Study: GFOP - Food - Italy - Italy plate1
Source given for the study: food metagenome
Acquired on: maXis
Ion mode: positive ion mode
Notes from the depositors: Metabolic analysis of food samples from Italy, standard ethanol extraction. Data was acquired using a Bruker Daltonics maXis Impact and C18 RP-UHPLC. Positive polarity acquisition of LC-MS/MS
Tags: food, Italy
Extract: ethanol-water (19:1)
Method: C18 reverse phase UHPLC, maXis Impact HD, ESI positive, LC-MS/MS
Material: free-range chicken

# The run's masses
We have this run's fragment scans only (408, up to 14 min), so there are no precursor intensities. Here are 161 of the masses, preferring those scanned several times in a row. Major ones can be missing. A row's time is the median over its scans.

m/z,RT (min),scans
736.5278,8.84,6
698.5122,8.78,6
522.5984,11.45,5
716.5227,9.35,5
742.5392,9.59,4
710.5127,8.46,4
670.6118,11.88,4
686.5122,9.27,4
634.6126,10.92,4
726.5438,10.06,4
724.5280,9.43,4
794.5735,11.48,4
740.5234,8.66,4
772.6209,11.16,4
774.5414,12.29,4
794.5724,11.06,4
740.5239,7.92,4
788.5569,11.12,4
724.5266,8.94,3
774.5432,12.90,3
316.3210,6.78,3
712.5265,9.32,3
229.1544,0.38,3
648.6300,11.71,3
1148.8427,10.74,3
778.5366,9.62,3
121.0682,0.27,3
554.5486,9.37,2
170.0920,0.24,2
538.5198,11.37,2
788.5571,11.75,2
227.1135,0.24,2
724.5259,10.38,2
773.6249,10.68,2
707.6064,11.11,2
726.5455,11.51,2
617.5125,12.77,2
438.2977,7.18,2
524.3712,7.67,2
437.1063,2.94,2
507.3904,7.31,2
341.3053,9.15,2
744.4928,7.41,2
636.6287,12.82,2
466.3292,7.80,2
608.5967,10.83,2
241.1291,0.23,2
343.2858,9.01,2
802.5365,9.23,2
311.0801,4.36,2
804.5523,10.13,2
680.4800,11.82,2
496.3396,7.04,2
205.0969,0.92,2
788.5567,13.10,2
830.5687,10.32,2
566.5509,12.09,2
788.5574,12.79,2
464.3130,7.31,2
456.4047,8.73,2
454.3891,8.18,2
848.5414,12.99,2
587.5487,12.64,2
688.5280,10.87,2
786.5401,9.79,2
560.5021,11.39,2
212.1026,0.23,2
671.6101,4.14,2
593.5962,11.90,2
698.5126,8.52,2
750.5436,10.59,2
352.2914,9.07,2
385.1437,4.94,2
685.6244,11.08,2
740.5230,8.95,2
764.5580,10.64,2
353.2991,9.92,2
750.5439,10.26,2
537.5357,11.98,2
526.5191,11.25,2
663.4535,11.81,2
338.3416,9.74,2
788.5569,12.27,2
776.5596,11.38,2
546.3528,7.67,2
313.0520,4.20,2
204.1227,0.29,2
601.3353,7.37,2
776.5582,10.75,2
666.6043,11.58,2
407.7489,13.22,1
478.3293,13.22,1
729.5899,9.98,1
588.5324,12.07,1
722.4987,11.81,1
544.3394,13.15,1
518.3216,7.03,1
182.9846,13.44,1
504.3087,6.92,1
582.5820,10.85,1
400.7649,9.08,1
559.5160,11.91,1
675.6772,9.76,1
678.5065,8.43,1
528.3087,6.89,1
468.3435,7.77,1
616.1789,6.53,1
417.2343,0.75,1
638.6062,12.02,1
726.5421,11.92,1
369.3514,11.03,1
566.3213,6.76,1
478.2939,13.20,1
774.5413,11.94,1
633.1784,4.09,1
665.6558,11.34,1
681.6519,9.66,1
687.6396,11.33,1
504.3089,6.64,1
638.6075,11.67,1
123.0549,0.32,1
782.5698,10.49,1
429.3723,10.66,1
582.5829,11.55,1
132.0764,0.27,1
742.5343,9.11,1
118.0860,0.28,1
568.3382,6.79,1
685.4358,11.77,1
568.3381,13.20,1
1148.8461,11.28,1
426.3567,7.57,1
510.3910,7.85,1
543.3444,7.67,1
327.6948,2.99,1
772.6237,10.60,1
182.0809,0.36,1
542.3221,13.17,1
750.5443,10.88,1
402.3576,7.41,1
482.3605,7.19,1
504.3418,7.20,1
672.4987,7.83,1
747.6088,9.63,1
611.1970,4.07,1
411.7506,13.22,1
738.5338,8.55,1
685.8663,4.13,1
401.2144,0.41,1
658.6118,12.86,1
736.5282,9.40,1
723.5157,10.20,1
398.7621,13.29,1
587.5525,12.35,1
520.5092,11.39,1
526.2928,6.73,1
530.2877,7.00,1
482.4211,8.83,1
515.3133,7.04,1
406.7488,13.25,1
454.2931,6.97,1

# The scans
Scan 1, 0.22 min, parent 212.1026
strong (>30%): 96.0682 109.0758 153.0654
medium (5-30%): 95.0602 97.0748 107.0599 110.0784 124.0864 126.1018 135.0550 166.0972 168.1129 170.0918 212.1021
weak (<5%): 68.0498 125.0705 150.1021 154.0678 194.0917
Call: [M+H]+ of C9H13N3O3, probably N-Acetyl-3-methylhistidine, CC(=O)NC(Cc1cncn1C)C(=O)O. Likely class: Carboxylic acids and derivatives.
Ranked candidates for C9H13N3O3 [M+H]+:
  0.78 N-Acetyl-3-methylhistidine, CC(=O)NC(Cc1cncn1C)C(=O)O
  0.03 N-Acetyl-1-methyl-histidine, CC(=O)NC(Cc1cn(C)cn1)C(=O)O
  0.19 something else
Assigned peaks:
  95.0602 C5H7N2+ (piece *Cc1cncn1C)
  107.0599 C6H7N2+
  109.0758 C6H9N2+
  124.0864 C6H10N3+ (loss of C3H4O3)
  125.0705 C6H9N2O+ (loss of C3H5NO2)
  126.1018 C6H12N3+ (loss of C3H2O3)
  135.0550 C7H7N2O+ (loss of C2H7NO2)
  153.0654 C7H9N2O2+ (piece *C(Cc1cncn1C)C(=O)O)
  166.0972 C8H12N3O+ (loss of CH2O2)
  168.1129 C8H14N3O+ (loss of CO2)
  170.0918 C7H12N3O2+ (loss of C2H2O)
  212.1021 C9H14N3O3+ precursor

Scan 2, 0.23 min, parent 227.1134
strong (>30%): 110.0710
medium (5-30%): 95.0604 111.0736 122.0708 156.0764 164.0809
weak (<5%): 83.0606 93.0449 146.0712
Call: Level 2: Carnosine | C9H14N4O3 | [M+H]+ | NCCC(O)=NC(Cc1cnc[nH]1)C(=O)O. Belongs to Organic acids and derivatives > Peptidomimetics.
Assigned peaks:
  83.0606 C4H7N2+ (piece *Cc1cnc[nH]1)
  93.0449 C5H5N2+
  95.0604 C5H7N2+
  110.0710 C5H8N3+ histidine immonium
  122.0708 C6H8N3+
  146.0712 C8H8N3+
  156.0764 C6H10N3O2+ (loss of C3H5NO)
  164.0809 C8H10N3O+ (loss of CH5NO2)

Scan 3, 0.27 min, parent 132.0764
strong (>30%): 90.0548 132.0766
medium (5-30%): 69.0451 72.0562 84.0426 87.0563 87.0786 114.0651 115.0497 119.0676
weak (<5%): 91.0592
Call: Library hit: Creatine; C4H9N3O2; [M+H]+; NC(=N)N(C)CC(=O)O. Belongs to Organic acids and derivatives / Carboxylic acids and derivatives.
Assigned peaks:
  69.0451 C3H5N2+ (loss of CH5NO2)
  90.0548 C3H8NO2+ (loss of CH2N2)
  114.0651 C4H8N3O+ (loss of H2O)
  132.0766 C4H10N3O2+ precursor

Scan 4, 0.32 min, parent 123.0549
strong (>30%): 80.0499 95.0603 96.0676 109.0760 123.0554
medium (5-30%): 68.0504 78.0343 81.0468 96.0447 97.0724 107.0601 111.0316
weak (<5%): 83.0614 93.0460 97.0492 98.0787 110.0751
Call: [M+H]+ of C6H6N2O, probably Nicotinamide, NC(=O)c1cccnc1. Likely class: Pyridines and derivatives.
Ranked candidates for C6H6N2O [M+H]+:
  0.74 Nicotinamide, NC(=O)c1cccnc1
  0.08 1,4-dihydrofuro[3,4-b]pyrrol-6-imine, N=C1OCc2cc[nH]c21
  0.06 Isonicotinamide, NC(=O)c1ccncc1
  0.03 4H-furo[3,2-b]pyrrol-2-amine, Nc1cc2[nH]ccc2o1
  0.09 something else
Assigned peaks:
  78.0343 C5H4N+ (loss of CH3NO)
  80.0499 C5H6N+ (loss of HNCO)
  95.0603 C5H7N2+ (loss of CO)
  96.0447 C5H6NO+ (loss of HCN)
  123.0554 C6H7N2O+ precursor

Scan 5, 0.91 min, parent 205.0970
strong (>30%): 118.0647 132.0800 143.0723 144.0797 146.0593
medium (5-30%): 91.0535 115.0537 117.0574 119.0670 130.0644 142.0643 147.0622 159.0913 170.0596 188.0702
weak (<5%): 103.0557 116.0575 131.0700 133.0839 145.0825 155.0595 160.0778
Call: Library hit: Tryptophan; C11H12N2O2; [M+H]+; NC(Cc1c[nH]c2ccccc12)C(=O)O. Class: Organoheterocyclic compounds / Indoles and derivatives.
Assigned peaks:
  91.0535 C7H7+
  115.0537 C9H7+ (loss of C2H6N2O2)
  117.0574 C8H7N+•
  118.0647 C8H8N+ (piece *c1c[nH]c2ccccc12)
  130.0644 C9H8N+ indolylmethyl (quinolinium)
  132.0800 C9H10N+ (piece *Cc1c[nH]c2ccccc12)
  142.0643 C10H8N+ (loss of CH5NO2)
  143.0723 C10H9N+•
  144.0797 C10H10N+ (loss of CH3NO2)
  146.0593 C9H8NO+ (loss of C2H5NO)
  159.0913 C10H11N2+ tryptophan immonium
  170.0596 C11H8NO+ (loss of H2O + NH3)
  188.0702 C11H10NO2+ (loss of NH3)

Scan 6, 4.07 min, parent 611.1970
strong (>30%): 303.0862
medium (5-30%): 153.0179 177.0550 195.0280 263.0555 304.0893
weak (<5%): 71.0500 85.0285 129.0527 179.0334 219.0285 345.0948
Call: [M+H]+ of C28H34O15; a weak lead is Hesperidin, COc1ccc(C2CC(=O)c3c(O)cc(OC4OC(COC5OC(C)C(O)C(O)C5O)C(O)C(O)C4O)cc3O2)cc1O or something close to it. Likely class: Flavonoids.
Assigned peaks:
  85.0285 C4H5O2+
  153.0179 C7H5O4+
  177.0550 C10H9O3+
  195.0280 C9H7O5+
  263.0555 C13H11O6+
  303.0862 C16H15O6+

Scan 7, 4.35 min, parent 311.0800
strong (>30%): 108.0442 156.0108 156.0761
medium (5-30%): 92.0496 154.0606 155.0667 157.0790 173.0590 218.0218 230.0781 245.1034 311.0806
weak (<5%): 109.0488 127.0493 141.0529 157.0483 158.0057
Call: [M+H]+ of C12H14N4O4S, probably Sulfadimethoxine, COc1cc(NS(=O)(=O)c2ccc(N)cc2)nc(OC)n1. Likely class: Benzene and substituted derivatives.
Ranked candidates for C12H14N4O4S [M+H]+:
  0.79 Sulfadimethoxine, COc1cc(NS(=O)(=O)c2ccc(N)cc2)nc(OC)n1
  0.09 sulphamoprine, COc1cc(OC)nc(NS(=O)(=O)c2ccc(N)cc2)n1
  0.05 Sulfadoxine, COc1ncnc(NS(=O)(=O)c2ccc(N)cc2)c1OC
  0.07 something else
Assigned peaks:
  92.0496 C6H6N+ (piece *c1ccc(N)cc1)
  108.0442 C6H6NO+
  154.0606 C6H8N3O2+ (piece *Nc1cc(OC)nc(OC)n1)
  156.0108 C6H6NO2S+ (piece *S(=O)(=O)c1ccc(N)cc1)
  156.0761 C6H10N3O2+ (piece *Nc1cc(OC)nc(OC)n1)
  218.0218 C6H8N3O4S+ (piece *S(=O)(=O)Nc1cc(OC)nc(OC)n1)
  245.1034 C12H13N4O2+ (loss of H2O2S)
  311.0806 C12H15N4O4S+ precursor

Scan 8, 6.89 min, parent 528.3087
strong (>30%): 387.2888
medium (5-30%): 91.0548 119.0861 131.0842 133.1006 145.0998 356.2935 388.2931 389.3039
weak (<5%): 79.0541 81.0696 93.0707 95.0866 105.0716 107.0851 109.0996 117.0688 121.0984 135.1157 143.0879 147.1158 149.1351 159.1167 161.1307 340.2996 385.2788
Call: lysophosphatidylethanolamine; LPE 22:5; C27H46NO7P; [M+H]+.
Assigned peaks:
  91.0548 C7H7+
  117.0688 C9H9+
  119.0861 C9H11+
  133.1006 C10H13+
  135.1157 C10H15+
  356.2935 C24H38NO+
  387.2888 C25H39O3+
  389.3039 C25H41O3+

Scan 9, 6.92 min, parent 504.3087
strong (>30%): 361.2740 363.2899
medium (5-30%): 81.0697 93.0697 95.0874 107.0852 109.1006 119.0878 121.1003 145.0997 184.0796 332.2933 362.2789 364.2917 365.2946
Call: Lipid: LPE 20:3 (C25H46NO7P, [M+H]+).
Assigned peaks:
  81.0697 C6H9+
  93.0697 C7H9+
  107.0852 C8H11+
  109.1006 C8H13+
  121.1003 C9H13+
  332.2933 C22H38NO+
  361.2740 C23H37O3+
  363.2899 C23H39O3+

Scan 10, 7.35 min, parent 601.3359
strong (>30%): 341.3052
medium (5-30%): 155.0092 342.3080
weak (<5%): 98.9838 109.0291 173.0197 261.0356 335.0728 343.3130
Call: Likely the lipid LPI 18:0 (C27H53O12P, [M+H]+).
Assigned peaks:
  155.0092 C3H8O5P+
  341.3052 C21H41O3+

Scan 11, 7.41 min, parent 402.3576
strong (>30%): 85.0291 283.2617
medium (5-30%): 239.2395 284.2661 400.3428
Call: [M]+ of C23H48NO4; a weak lead is 2-hexadecanoyloxyethyl-bis(2-hydroxyethyl)-methylazanium, CCCCCCCCCCCCCCCC(=O)OCC[N+](C)(CCO)CCO or something close to it. This scan alone may not settle the call.
Assigned peaks:
  85.0291 C4H5O2+
  283.2617 C18H35O2+

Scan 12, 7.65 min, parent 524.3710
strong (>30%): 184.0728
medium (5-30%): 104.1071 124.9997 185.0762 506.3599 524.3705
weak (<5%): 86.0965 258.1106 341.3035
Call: [M+H]+ of LPC 18:0, C26H54NO7P (rule-based lipid annotation).
Assigned peaks:
  104.1071 C5H14NO+
  124.9997 C2H6O4P+
  341.3035 C21H41O3+
  506.3599 C26H53NO6P+ (loss of H2O)
  524.3705 C26H55NO7P+ precursor

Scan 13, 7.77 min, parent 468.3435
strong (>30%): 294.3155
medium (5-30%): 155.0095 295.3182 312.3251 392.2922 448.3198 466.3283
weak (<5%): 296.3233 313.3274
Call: Likely the lipid LPE O-18:0 (C23H50NO6P, [M+H]+).
Assigned peaks:
  155.0095 C3H8O5P+
  294.3155 C20H40N+
  312.3251 C20H42NO+
  392.2922 C20H43NO4P+ (loss of C3H8O2)

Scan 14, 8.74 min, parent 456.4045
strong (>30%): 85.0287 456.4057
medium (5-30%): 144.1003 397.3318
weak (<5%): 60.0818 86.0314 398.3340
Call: Fragments are those of a acylcarnitine. Mass fits CAR 20:0, C27H53NO4, as [M+H]+.
Assigned peaks:
  85.0287 C4H5O2+
  397.3318 C24H45O4+ (loss of C3H9N)
  456.4057 C27H54NO4+ precursor

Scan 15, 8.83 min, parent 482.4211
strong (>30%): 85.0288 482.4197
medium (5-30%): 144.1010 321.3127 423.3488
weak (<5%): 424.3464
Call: Fragments are those of a acylcarnitine. Mass fits CAR 22:1, C29H55NO4, as [M+H]+.
Assigned peaks:
  85.0288 C4H5O2+
  144.1010 C7H14NO2+
  482.4197 C29H56NO4+ precursor

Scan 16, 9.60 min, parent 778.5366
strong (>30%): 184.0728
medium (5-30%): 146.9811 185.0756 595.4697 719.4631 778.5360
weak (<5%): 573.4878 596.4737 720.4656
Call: [M+H]+ of PC 36:6, C44H76NO8P.
Assigned peaks:
  573.4878 C37H65O4+
  719.4631 C41H68O8P+ (loss of C3H9N)
  778.5360 C44H77NO8P+ precursor

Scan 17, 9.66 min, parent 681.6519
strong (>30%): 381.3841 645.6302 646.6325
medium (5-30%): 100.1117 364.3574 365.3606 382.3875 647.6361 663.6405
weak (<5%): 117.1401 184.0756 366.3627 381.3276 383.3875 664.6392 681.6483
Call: [M+H]+ of C42H84N2O4; a weak lead is CCCCCCC(O)CCCCCCCCCCC(=O)NCCCCCCNC(=O)CCCCCCCCCCC(O)CCCCCC or something close to it. Likely class: Fatty Acyls.
Assigned peaks:
  100.1117 C6H14N+
  364.3574 C24H46NO+
  381.3841 C24H49N2O+
  645.6302 C42H81N2O2+ (loss of 2 H2O)
  663.6405 C42H83N2O3+ (loss of H2O)
  681.6483 C42H85N2O4+ precursor

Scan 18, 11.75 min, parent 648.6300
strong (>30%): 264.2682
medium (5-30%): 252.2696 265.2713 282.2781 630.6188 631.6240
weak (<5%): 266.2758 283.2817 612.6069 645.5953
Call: Fragments are those of a ceramide. Mass fits Cer 18:1;O2/24:1, C42H81NO3, as [M+H]+.
Assigned peaks:
  264.2682 C18H34N+
  282.2781 C18H36NO+
  630.6188 C42H80NO2+ (loss of H2O)

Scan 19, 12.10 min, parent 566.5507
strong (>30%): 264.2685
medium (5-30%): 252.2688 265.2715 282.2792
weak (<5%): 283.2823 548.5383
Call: [M+H]+ of Cer 18:1;O2/18:0, C36H71NO3 (rule-based lipid annotation).
Assigned peaks:
  252.2688 C17H34N+
  264.2685 C18H34N+
  282.2792 C18H36NO+
  548.5383 C36H70NO2+ (loss of H2O)

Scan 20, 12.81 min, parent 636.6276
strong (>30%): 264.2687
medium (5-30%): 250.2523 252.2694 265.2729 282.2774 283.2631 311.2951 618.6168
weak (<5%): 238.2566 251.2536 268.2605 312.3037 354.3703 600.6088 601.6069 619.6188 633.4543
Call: The fragments point to ceramide: Cer 18:1;O2/23:0, C41H81NO3, [M+H]+.
Assigned peaks:
  250.2523 C17H32N+
  264.2687 C18H34N+
  282.2774 C18H36NO+
  283.2631 C18H35O2+
  311.2951 C20H39O2+
  618.6168 C41H80NO2+ (loss of H2O)

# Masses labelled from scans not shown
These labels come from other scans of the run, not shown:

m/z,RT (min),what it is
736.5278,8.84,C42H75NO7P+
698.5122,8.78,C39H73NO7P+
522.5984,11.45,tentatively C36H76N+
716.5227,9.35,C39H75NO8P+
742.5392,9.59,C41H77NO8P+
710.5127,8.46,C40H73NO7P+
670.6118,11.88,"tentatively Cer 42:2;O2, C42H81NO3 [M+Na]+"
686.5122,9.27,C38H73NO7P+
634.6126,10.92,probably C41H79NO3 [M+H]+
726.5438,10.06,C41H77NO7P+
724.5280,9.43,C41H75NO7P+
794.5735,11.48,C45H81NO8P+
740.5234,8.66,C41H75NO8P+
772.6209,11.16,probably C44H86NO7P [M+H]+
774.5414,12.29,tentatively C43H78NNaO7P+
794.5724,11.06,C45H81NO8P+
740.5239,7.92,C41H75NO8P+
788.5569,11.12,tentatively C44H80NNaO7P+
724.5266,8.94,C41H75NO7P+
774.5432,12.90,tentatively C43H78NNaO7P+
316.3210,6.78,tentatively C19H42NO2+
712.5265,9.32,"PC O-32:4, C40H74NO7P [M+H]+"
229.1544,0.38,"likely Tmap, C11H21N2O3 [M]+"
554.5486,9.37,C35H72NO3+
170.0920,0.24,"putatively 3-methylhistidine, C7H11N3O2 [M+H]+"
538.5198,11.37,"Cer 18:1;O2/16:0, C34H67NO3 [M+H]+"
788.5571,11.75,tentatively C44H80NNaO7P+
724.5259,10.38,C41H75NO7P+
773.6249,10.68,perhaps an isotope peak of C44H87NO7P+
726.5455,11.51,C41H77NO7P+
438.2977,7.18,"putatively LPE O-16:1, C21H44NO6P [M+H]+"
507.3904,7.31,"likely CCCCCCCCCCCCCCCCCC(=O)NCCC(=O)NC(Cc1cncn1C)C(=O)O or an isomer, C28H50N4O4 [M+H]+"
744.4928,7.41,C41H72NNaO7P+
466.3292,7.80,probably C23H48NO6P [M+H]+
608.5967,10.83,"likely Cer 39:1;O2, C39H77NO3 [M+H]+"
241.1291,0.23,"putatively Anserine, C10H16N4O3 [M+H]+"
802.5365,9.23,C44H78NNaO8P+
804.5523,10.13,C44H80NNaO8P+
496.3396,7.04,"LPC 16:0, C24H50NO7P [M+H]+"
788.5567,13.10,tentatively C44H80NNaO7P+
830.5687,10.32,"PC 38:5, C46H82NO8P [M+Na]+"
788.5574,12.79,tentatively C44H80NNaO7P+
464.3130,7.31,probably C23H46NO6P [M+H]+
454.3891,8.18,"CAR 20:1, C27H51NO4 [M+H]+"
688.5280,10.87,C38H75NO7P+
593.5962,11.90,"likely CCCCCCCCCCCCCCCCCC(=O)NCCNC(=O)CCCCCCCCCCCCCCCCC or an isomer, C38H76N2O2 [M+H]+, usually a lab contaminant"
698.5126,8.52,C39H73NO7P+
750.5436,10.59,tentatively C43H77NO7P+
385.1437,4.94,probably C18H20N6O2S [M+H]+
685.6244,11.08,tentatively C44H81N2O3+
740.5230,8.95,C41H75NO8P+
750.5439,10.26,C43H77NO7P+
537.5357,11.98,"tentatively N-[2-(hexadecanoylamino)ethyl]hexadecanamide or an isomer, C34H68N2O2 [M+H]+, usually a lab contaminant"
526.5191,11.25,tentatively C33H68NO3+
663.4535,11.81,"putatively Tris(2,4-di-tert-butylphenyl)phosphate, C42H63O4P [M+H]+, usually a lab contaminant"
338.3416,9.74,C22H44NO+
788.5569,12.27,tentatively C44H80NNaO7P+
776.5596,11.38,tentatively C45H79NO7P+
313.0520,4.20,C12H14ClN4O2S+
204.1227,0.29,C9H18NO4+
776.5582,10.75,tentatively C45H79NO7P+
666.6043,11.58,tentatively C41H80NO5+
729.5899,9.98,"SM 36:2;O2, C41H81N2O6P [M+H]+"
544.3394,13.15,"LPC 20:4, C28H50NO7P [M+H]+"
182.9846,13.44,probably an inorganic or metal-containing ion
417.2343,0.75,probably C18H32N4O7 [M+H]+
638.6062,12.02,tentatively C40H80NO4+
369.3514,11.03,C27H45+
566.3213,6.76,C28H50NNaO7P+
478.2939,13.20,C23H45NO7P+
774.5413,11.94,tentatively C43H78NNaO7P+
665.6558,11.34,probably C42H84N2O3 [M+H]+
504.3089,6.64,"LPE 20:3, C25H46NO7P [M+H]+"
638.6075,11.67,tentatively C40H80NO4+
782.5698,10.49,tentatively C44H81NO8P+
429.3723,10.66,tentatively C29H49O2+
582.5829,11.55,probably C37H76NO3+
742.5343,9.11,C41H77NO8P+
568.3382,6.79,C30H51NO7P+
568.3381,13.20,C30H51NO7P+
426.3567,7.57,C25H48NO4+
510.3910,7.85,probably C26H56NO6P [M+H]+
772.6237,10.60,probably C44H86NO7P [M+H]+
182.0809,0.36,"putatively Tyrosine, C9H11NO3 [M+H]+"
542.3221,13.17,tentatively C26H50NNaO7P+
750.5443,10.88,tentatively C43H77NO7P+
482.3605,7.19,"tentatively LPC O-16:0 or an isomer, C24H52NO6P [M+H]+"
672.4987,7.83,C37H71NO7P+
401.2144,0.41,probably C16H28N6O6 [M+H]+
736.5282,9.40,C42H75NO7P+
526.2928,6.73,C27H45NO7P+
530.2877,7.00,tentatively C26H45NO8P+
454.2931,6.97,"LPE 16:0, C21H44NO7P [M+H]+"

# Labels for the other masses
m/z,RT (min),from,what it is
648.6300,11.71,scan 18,"Cer 18:1;O2/24:1, C42H81NO3 [M+H]+"
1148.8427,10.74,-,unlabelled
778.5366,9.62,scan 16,"PC 36:6, C44H76NO8P [M+H]+"
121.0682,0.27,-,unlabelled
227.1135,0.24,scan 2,"putatively Carnosine, C9H14N4O3 [M+H]+"
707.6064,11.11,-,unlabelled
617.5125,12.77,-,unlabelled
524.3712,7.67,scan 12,"LPC 18:0, C26H54NO7P [M+H]+"
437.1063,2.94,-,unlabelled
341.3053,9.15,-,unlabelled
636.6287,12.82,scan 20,"Cer 18:1;O2/23:0, C41H81NO3 [M+H]+"
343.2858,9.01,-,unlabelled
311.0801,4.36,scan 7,"likely Sulfadimethoxine, C12H14N4O4S [M+H]+, often an added standard"
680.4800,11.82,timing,"probably [M+NH4]+ of the molecule that gives 663.4535 (putatively Tris(2,4-di-tert-butylphenyl)phosphate), usually a lab contaminant"
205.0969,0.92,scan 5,"putatively Tryptophan, C11H12N2O2 [M+H]+"
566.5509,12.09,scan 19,"Cer 18:1;O2/18:0, C36H71NO3 [M+H]+"
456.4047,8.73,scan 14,"CAR 20:0, C27H53NO4 [M+H]+"
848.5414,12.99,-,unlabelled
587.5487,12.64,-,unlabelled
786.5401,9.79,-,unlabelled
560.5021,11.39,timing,probably [M+Na]+ of the molecule that gives 538.5198 (Cer 18:1;O2/16:0)
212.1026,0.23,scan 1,"likely N-Acetyl-3-methylhistidine, C9H13N3O3 [M+H]+"
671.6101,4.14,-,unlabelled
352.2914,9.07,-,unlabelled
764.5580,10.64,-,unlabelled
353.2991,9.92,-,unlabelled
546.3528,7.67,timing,probably [M+Na]+ of the molecule that gives 524.3712 (LPC 18:0)
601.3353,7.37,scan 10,"likely LPI 18:0, C27H53O12P [M+H]+"
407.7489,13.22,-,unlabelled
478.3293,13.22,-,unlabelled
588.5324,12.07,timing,probably [M+Na]+ of the molecule that gives 566.5509 (Cer 18:1;O2/18:0)
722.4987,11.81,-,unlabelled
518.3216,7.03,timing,probably [M+Na]+ of the molecule that gives 496.3396 (LPC 16:0)
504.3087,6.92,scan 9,"LPE 20:3, C25H46NO7P [M+H]+"
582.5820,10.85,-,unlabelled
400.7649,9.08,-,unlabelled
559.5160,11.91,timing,"probably [M+Na]+ of the molecule that gives 537.5357 (tentatively N-[2-(hexadecanoylamino)ethyl]hexadecanamide or an isomer), usually a lab contaminant"
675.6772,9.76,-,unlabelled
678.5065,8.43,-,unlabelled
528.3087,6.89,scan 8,"LPE 22:5, C27H46NO7P [M+H]+"
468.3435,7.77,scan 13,"likely LPE O-18:0, C23H50NO6P [M+H]+"
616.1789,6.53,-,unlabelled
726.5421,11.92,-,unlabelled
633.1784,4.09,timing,probably [M+Na]+ of the molecule that gives 611.1970 (tentatively Hesperidin or an isomer)
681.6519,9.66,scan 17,"tentatively CCCCCCC(O)CCCCCCCCCCC(=O)NCCCCCCNC(=O)CCCCCCCCCCC(O)CCCCCC or an isomer, C42H84N2O4 [M+H]+, usually a lab contaminant"
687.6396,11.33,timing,probably [M+Na]+ of the molecule that gives 665.6558 (C42H84N2O3)
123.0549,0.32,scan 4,"likely Nicotinamide, C6H6N2O [M+H]+"
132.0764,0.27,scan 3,"putatively Creatine, C4H9N3O2 [M+H]+"
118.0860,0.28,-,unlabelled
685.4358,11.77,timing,"probably [M+Na]+ of the molecule that gives 663.4535 (putatively Tris(2,4-di-tert-butylphenyl)phosphate), usually a lab contaminant"
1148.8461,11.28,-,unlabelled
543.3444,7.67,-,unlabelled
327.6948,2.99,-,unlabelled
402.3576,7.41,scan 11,"tentatively 2-hexadecanoyloxyethyl-bis(2-hydroxyethyl)-methylazanium or an isomer, C23H48NO4 [M]+, usually a lab contaminant"
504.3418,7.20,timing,probably [M+Na]+ of the molecule that gives 482.3605 (tentatively LPC O-16:0 or an isomer)
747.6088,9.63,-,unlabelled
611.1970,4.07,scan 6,"tentatively Hesperidin or an isomer, C28H34O15 [M+H]+"
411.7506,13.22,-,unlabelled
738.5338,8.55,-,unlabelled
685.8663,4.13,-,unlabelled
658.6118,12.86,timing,probably [M+Na]+ of the molecule that gives 636.6287 (Cer 18:1;O2/23:0)
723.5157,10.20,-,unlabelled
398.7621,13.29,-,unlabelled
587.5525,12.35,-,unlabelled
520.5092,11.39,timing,probably [M+H-H2O]+ of the molecule that gives 538.5198 (Cer 18:1;O2/16:0)
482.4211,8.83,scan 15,"CAR 22:1, C29H55NO4 [M+H]+"
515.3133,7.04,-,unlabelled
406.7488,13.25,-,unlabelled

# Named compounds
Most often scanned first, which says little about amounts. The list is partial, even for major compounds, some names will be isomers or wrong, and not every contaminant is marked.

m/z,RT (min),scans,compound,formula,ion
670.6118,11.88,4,tentatively Cer 42:2;O2,C42H81NO3,[M+Na]+
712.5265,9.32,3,PC O-32:4,C40H74NO7P,[M+H]+
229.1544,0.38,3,likely Tmap,C11H21N2O3,[M]+
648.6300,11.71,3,Cer 18:1;O2/24:1,C42H81NO3,[M+H]+
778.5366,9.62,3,PC 36:6,C44H76NO8P,[M+H]+
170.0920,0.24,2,putatively 3-methylhistidine,C7H11N3O2,[M+H]+
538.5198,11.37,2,Cer 18:1;O2/16:0,C34H67NO3,[M+H]+
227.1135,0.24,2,putatively Carnosine,C9H14N4O3,[M+H]+
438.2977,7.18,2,putatively LPE O-16:1,C21H44NO6P,[M+H]+
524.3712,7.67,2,LPC 18:0,C26H54NO7P,[M+H]+
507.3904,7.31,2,likely CCCCCCCCCCCCCCCCCC(=O)NCCC(=O)NC(Cc1cncn1C)C(=O)O or an isomer,C28H50N4O4,[M+H]+
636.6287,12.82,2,Cer 18:1;O2/23:0,C41H81NO3,[M+H]+
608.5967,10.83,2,likely Cer 39:1;O2,C39H77NO3,[M+H]+
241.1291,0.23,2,putatively Anserine,C10H16N4O3,[M+H]+
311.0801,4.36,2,"likely Sulfadimethoxine, often an added standard",C12H14N4O4S,[M+H]+
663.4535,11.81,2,"putatively Tris(2,4-di-tert-butylphenyl)phosphate, usually a lab contaminant",C42H63O4P,[M+H]+
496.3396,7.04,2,LPC 16:0,C24H50NO7P,[M+H]+
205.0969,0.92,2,putatively Tryptophan,C11H12N2O2,[M+H]+
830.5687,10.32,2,PC 38:5,C46H82NO8P,[M+Na]+
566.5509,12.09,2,Cer 18:1;O2/18:0,C36H71NO3,[M+H]+
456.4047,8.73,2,CAR 20:0,C27H53NO4,[M+H]+
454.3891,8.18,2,CAR 20:1,C27H51NO4,[M+H]+
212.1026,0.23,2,likely N-Acetyl-3-methylhistidine,C9H13N3O3,[M+H]+
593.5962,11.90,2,"likely CCCCCCCCCCCCCCCCCC(=O)NCCNC(=O)CCCCCCCCCCCCCCCCC or an isomer, usually a lab contaminant",C38H76N2O2,[M+H]+
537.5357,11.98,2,"tentatively N-[2-(hexadecanoylamino)ethyl]hexadecanamide or an isomer, usually a lab contaminant",C34H68N2O2,[M+H]+
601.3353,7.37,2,likely LPI 18:0,C27H53O12P,[M+H]+
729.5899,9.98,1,SM 36:2;O2,C41H81N2O6P,[M+H]+
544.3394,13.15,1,LPC 20:4,C28H50NO7P,[M+H]+
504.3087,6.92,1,LPE 20:3,C25H46NO7P,[M+H]+
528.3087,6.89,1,LPE 22:5,C27H46NO7P,[M+H]+
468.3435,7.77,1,likely LPE O-18:0,C23H50NO6P,[M+H]+
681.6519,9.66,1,"tentatively CCCCCCC(O)CCCCCCCCCCC(=O)NCCCCCCNC(=O)CCCCCCCCCCC(O)CCCCCC or an isomer, usually a lab contaminant",C42H84N2O4,[M+H]+
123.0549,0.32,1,likely Nicotinamide,C6H6N2O,[M+H]+
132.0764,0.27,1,putatively Creatine,C4H9N3O2,[M+H]+
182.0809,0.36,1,putatively Tyrosine,C9H11NO3,[M+H]+
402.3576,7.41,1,"tentatively 2-hexadecanoyloxyethyl-bis(2-hydroxyethyl)-methylazanium or an isomer, usually a lab contaminant",C23H48NO4,[M]+
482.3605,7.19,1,tentatively LPC O-16:0 or an isomer,C24H52NO6P,[M+H]+
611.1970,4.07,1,tentatively Hesperidin or an isomer,C28H34O15,[M+H]+
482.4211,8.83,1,CAR 22:1,C29H55NO4,[M+H]+
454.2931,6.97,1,LPE 16:0,C21H44NO7P,[M+H]+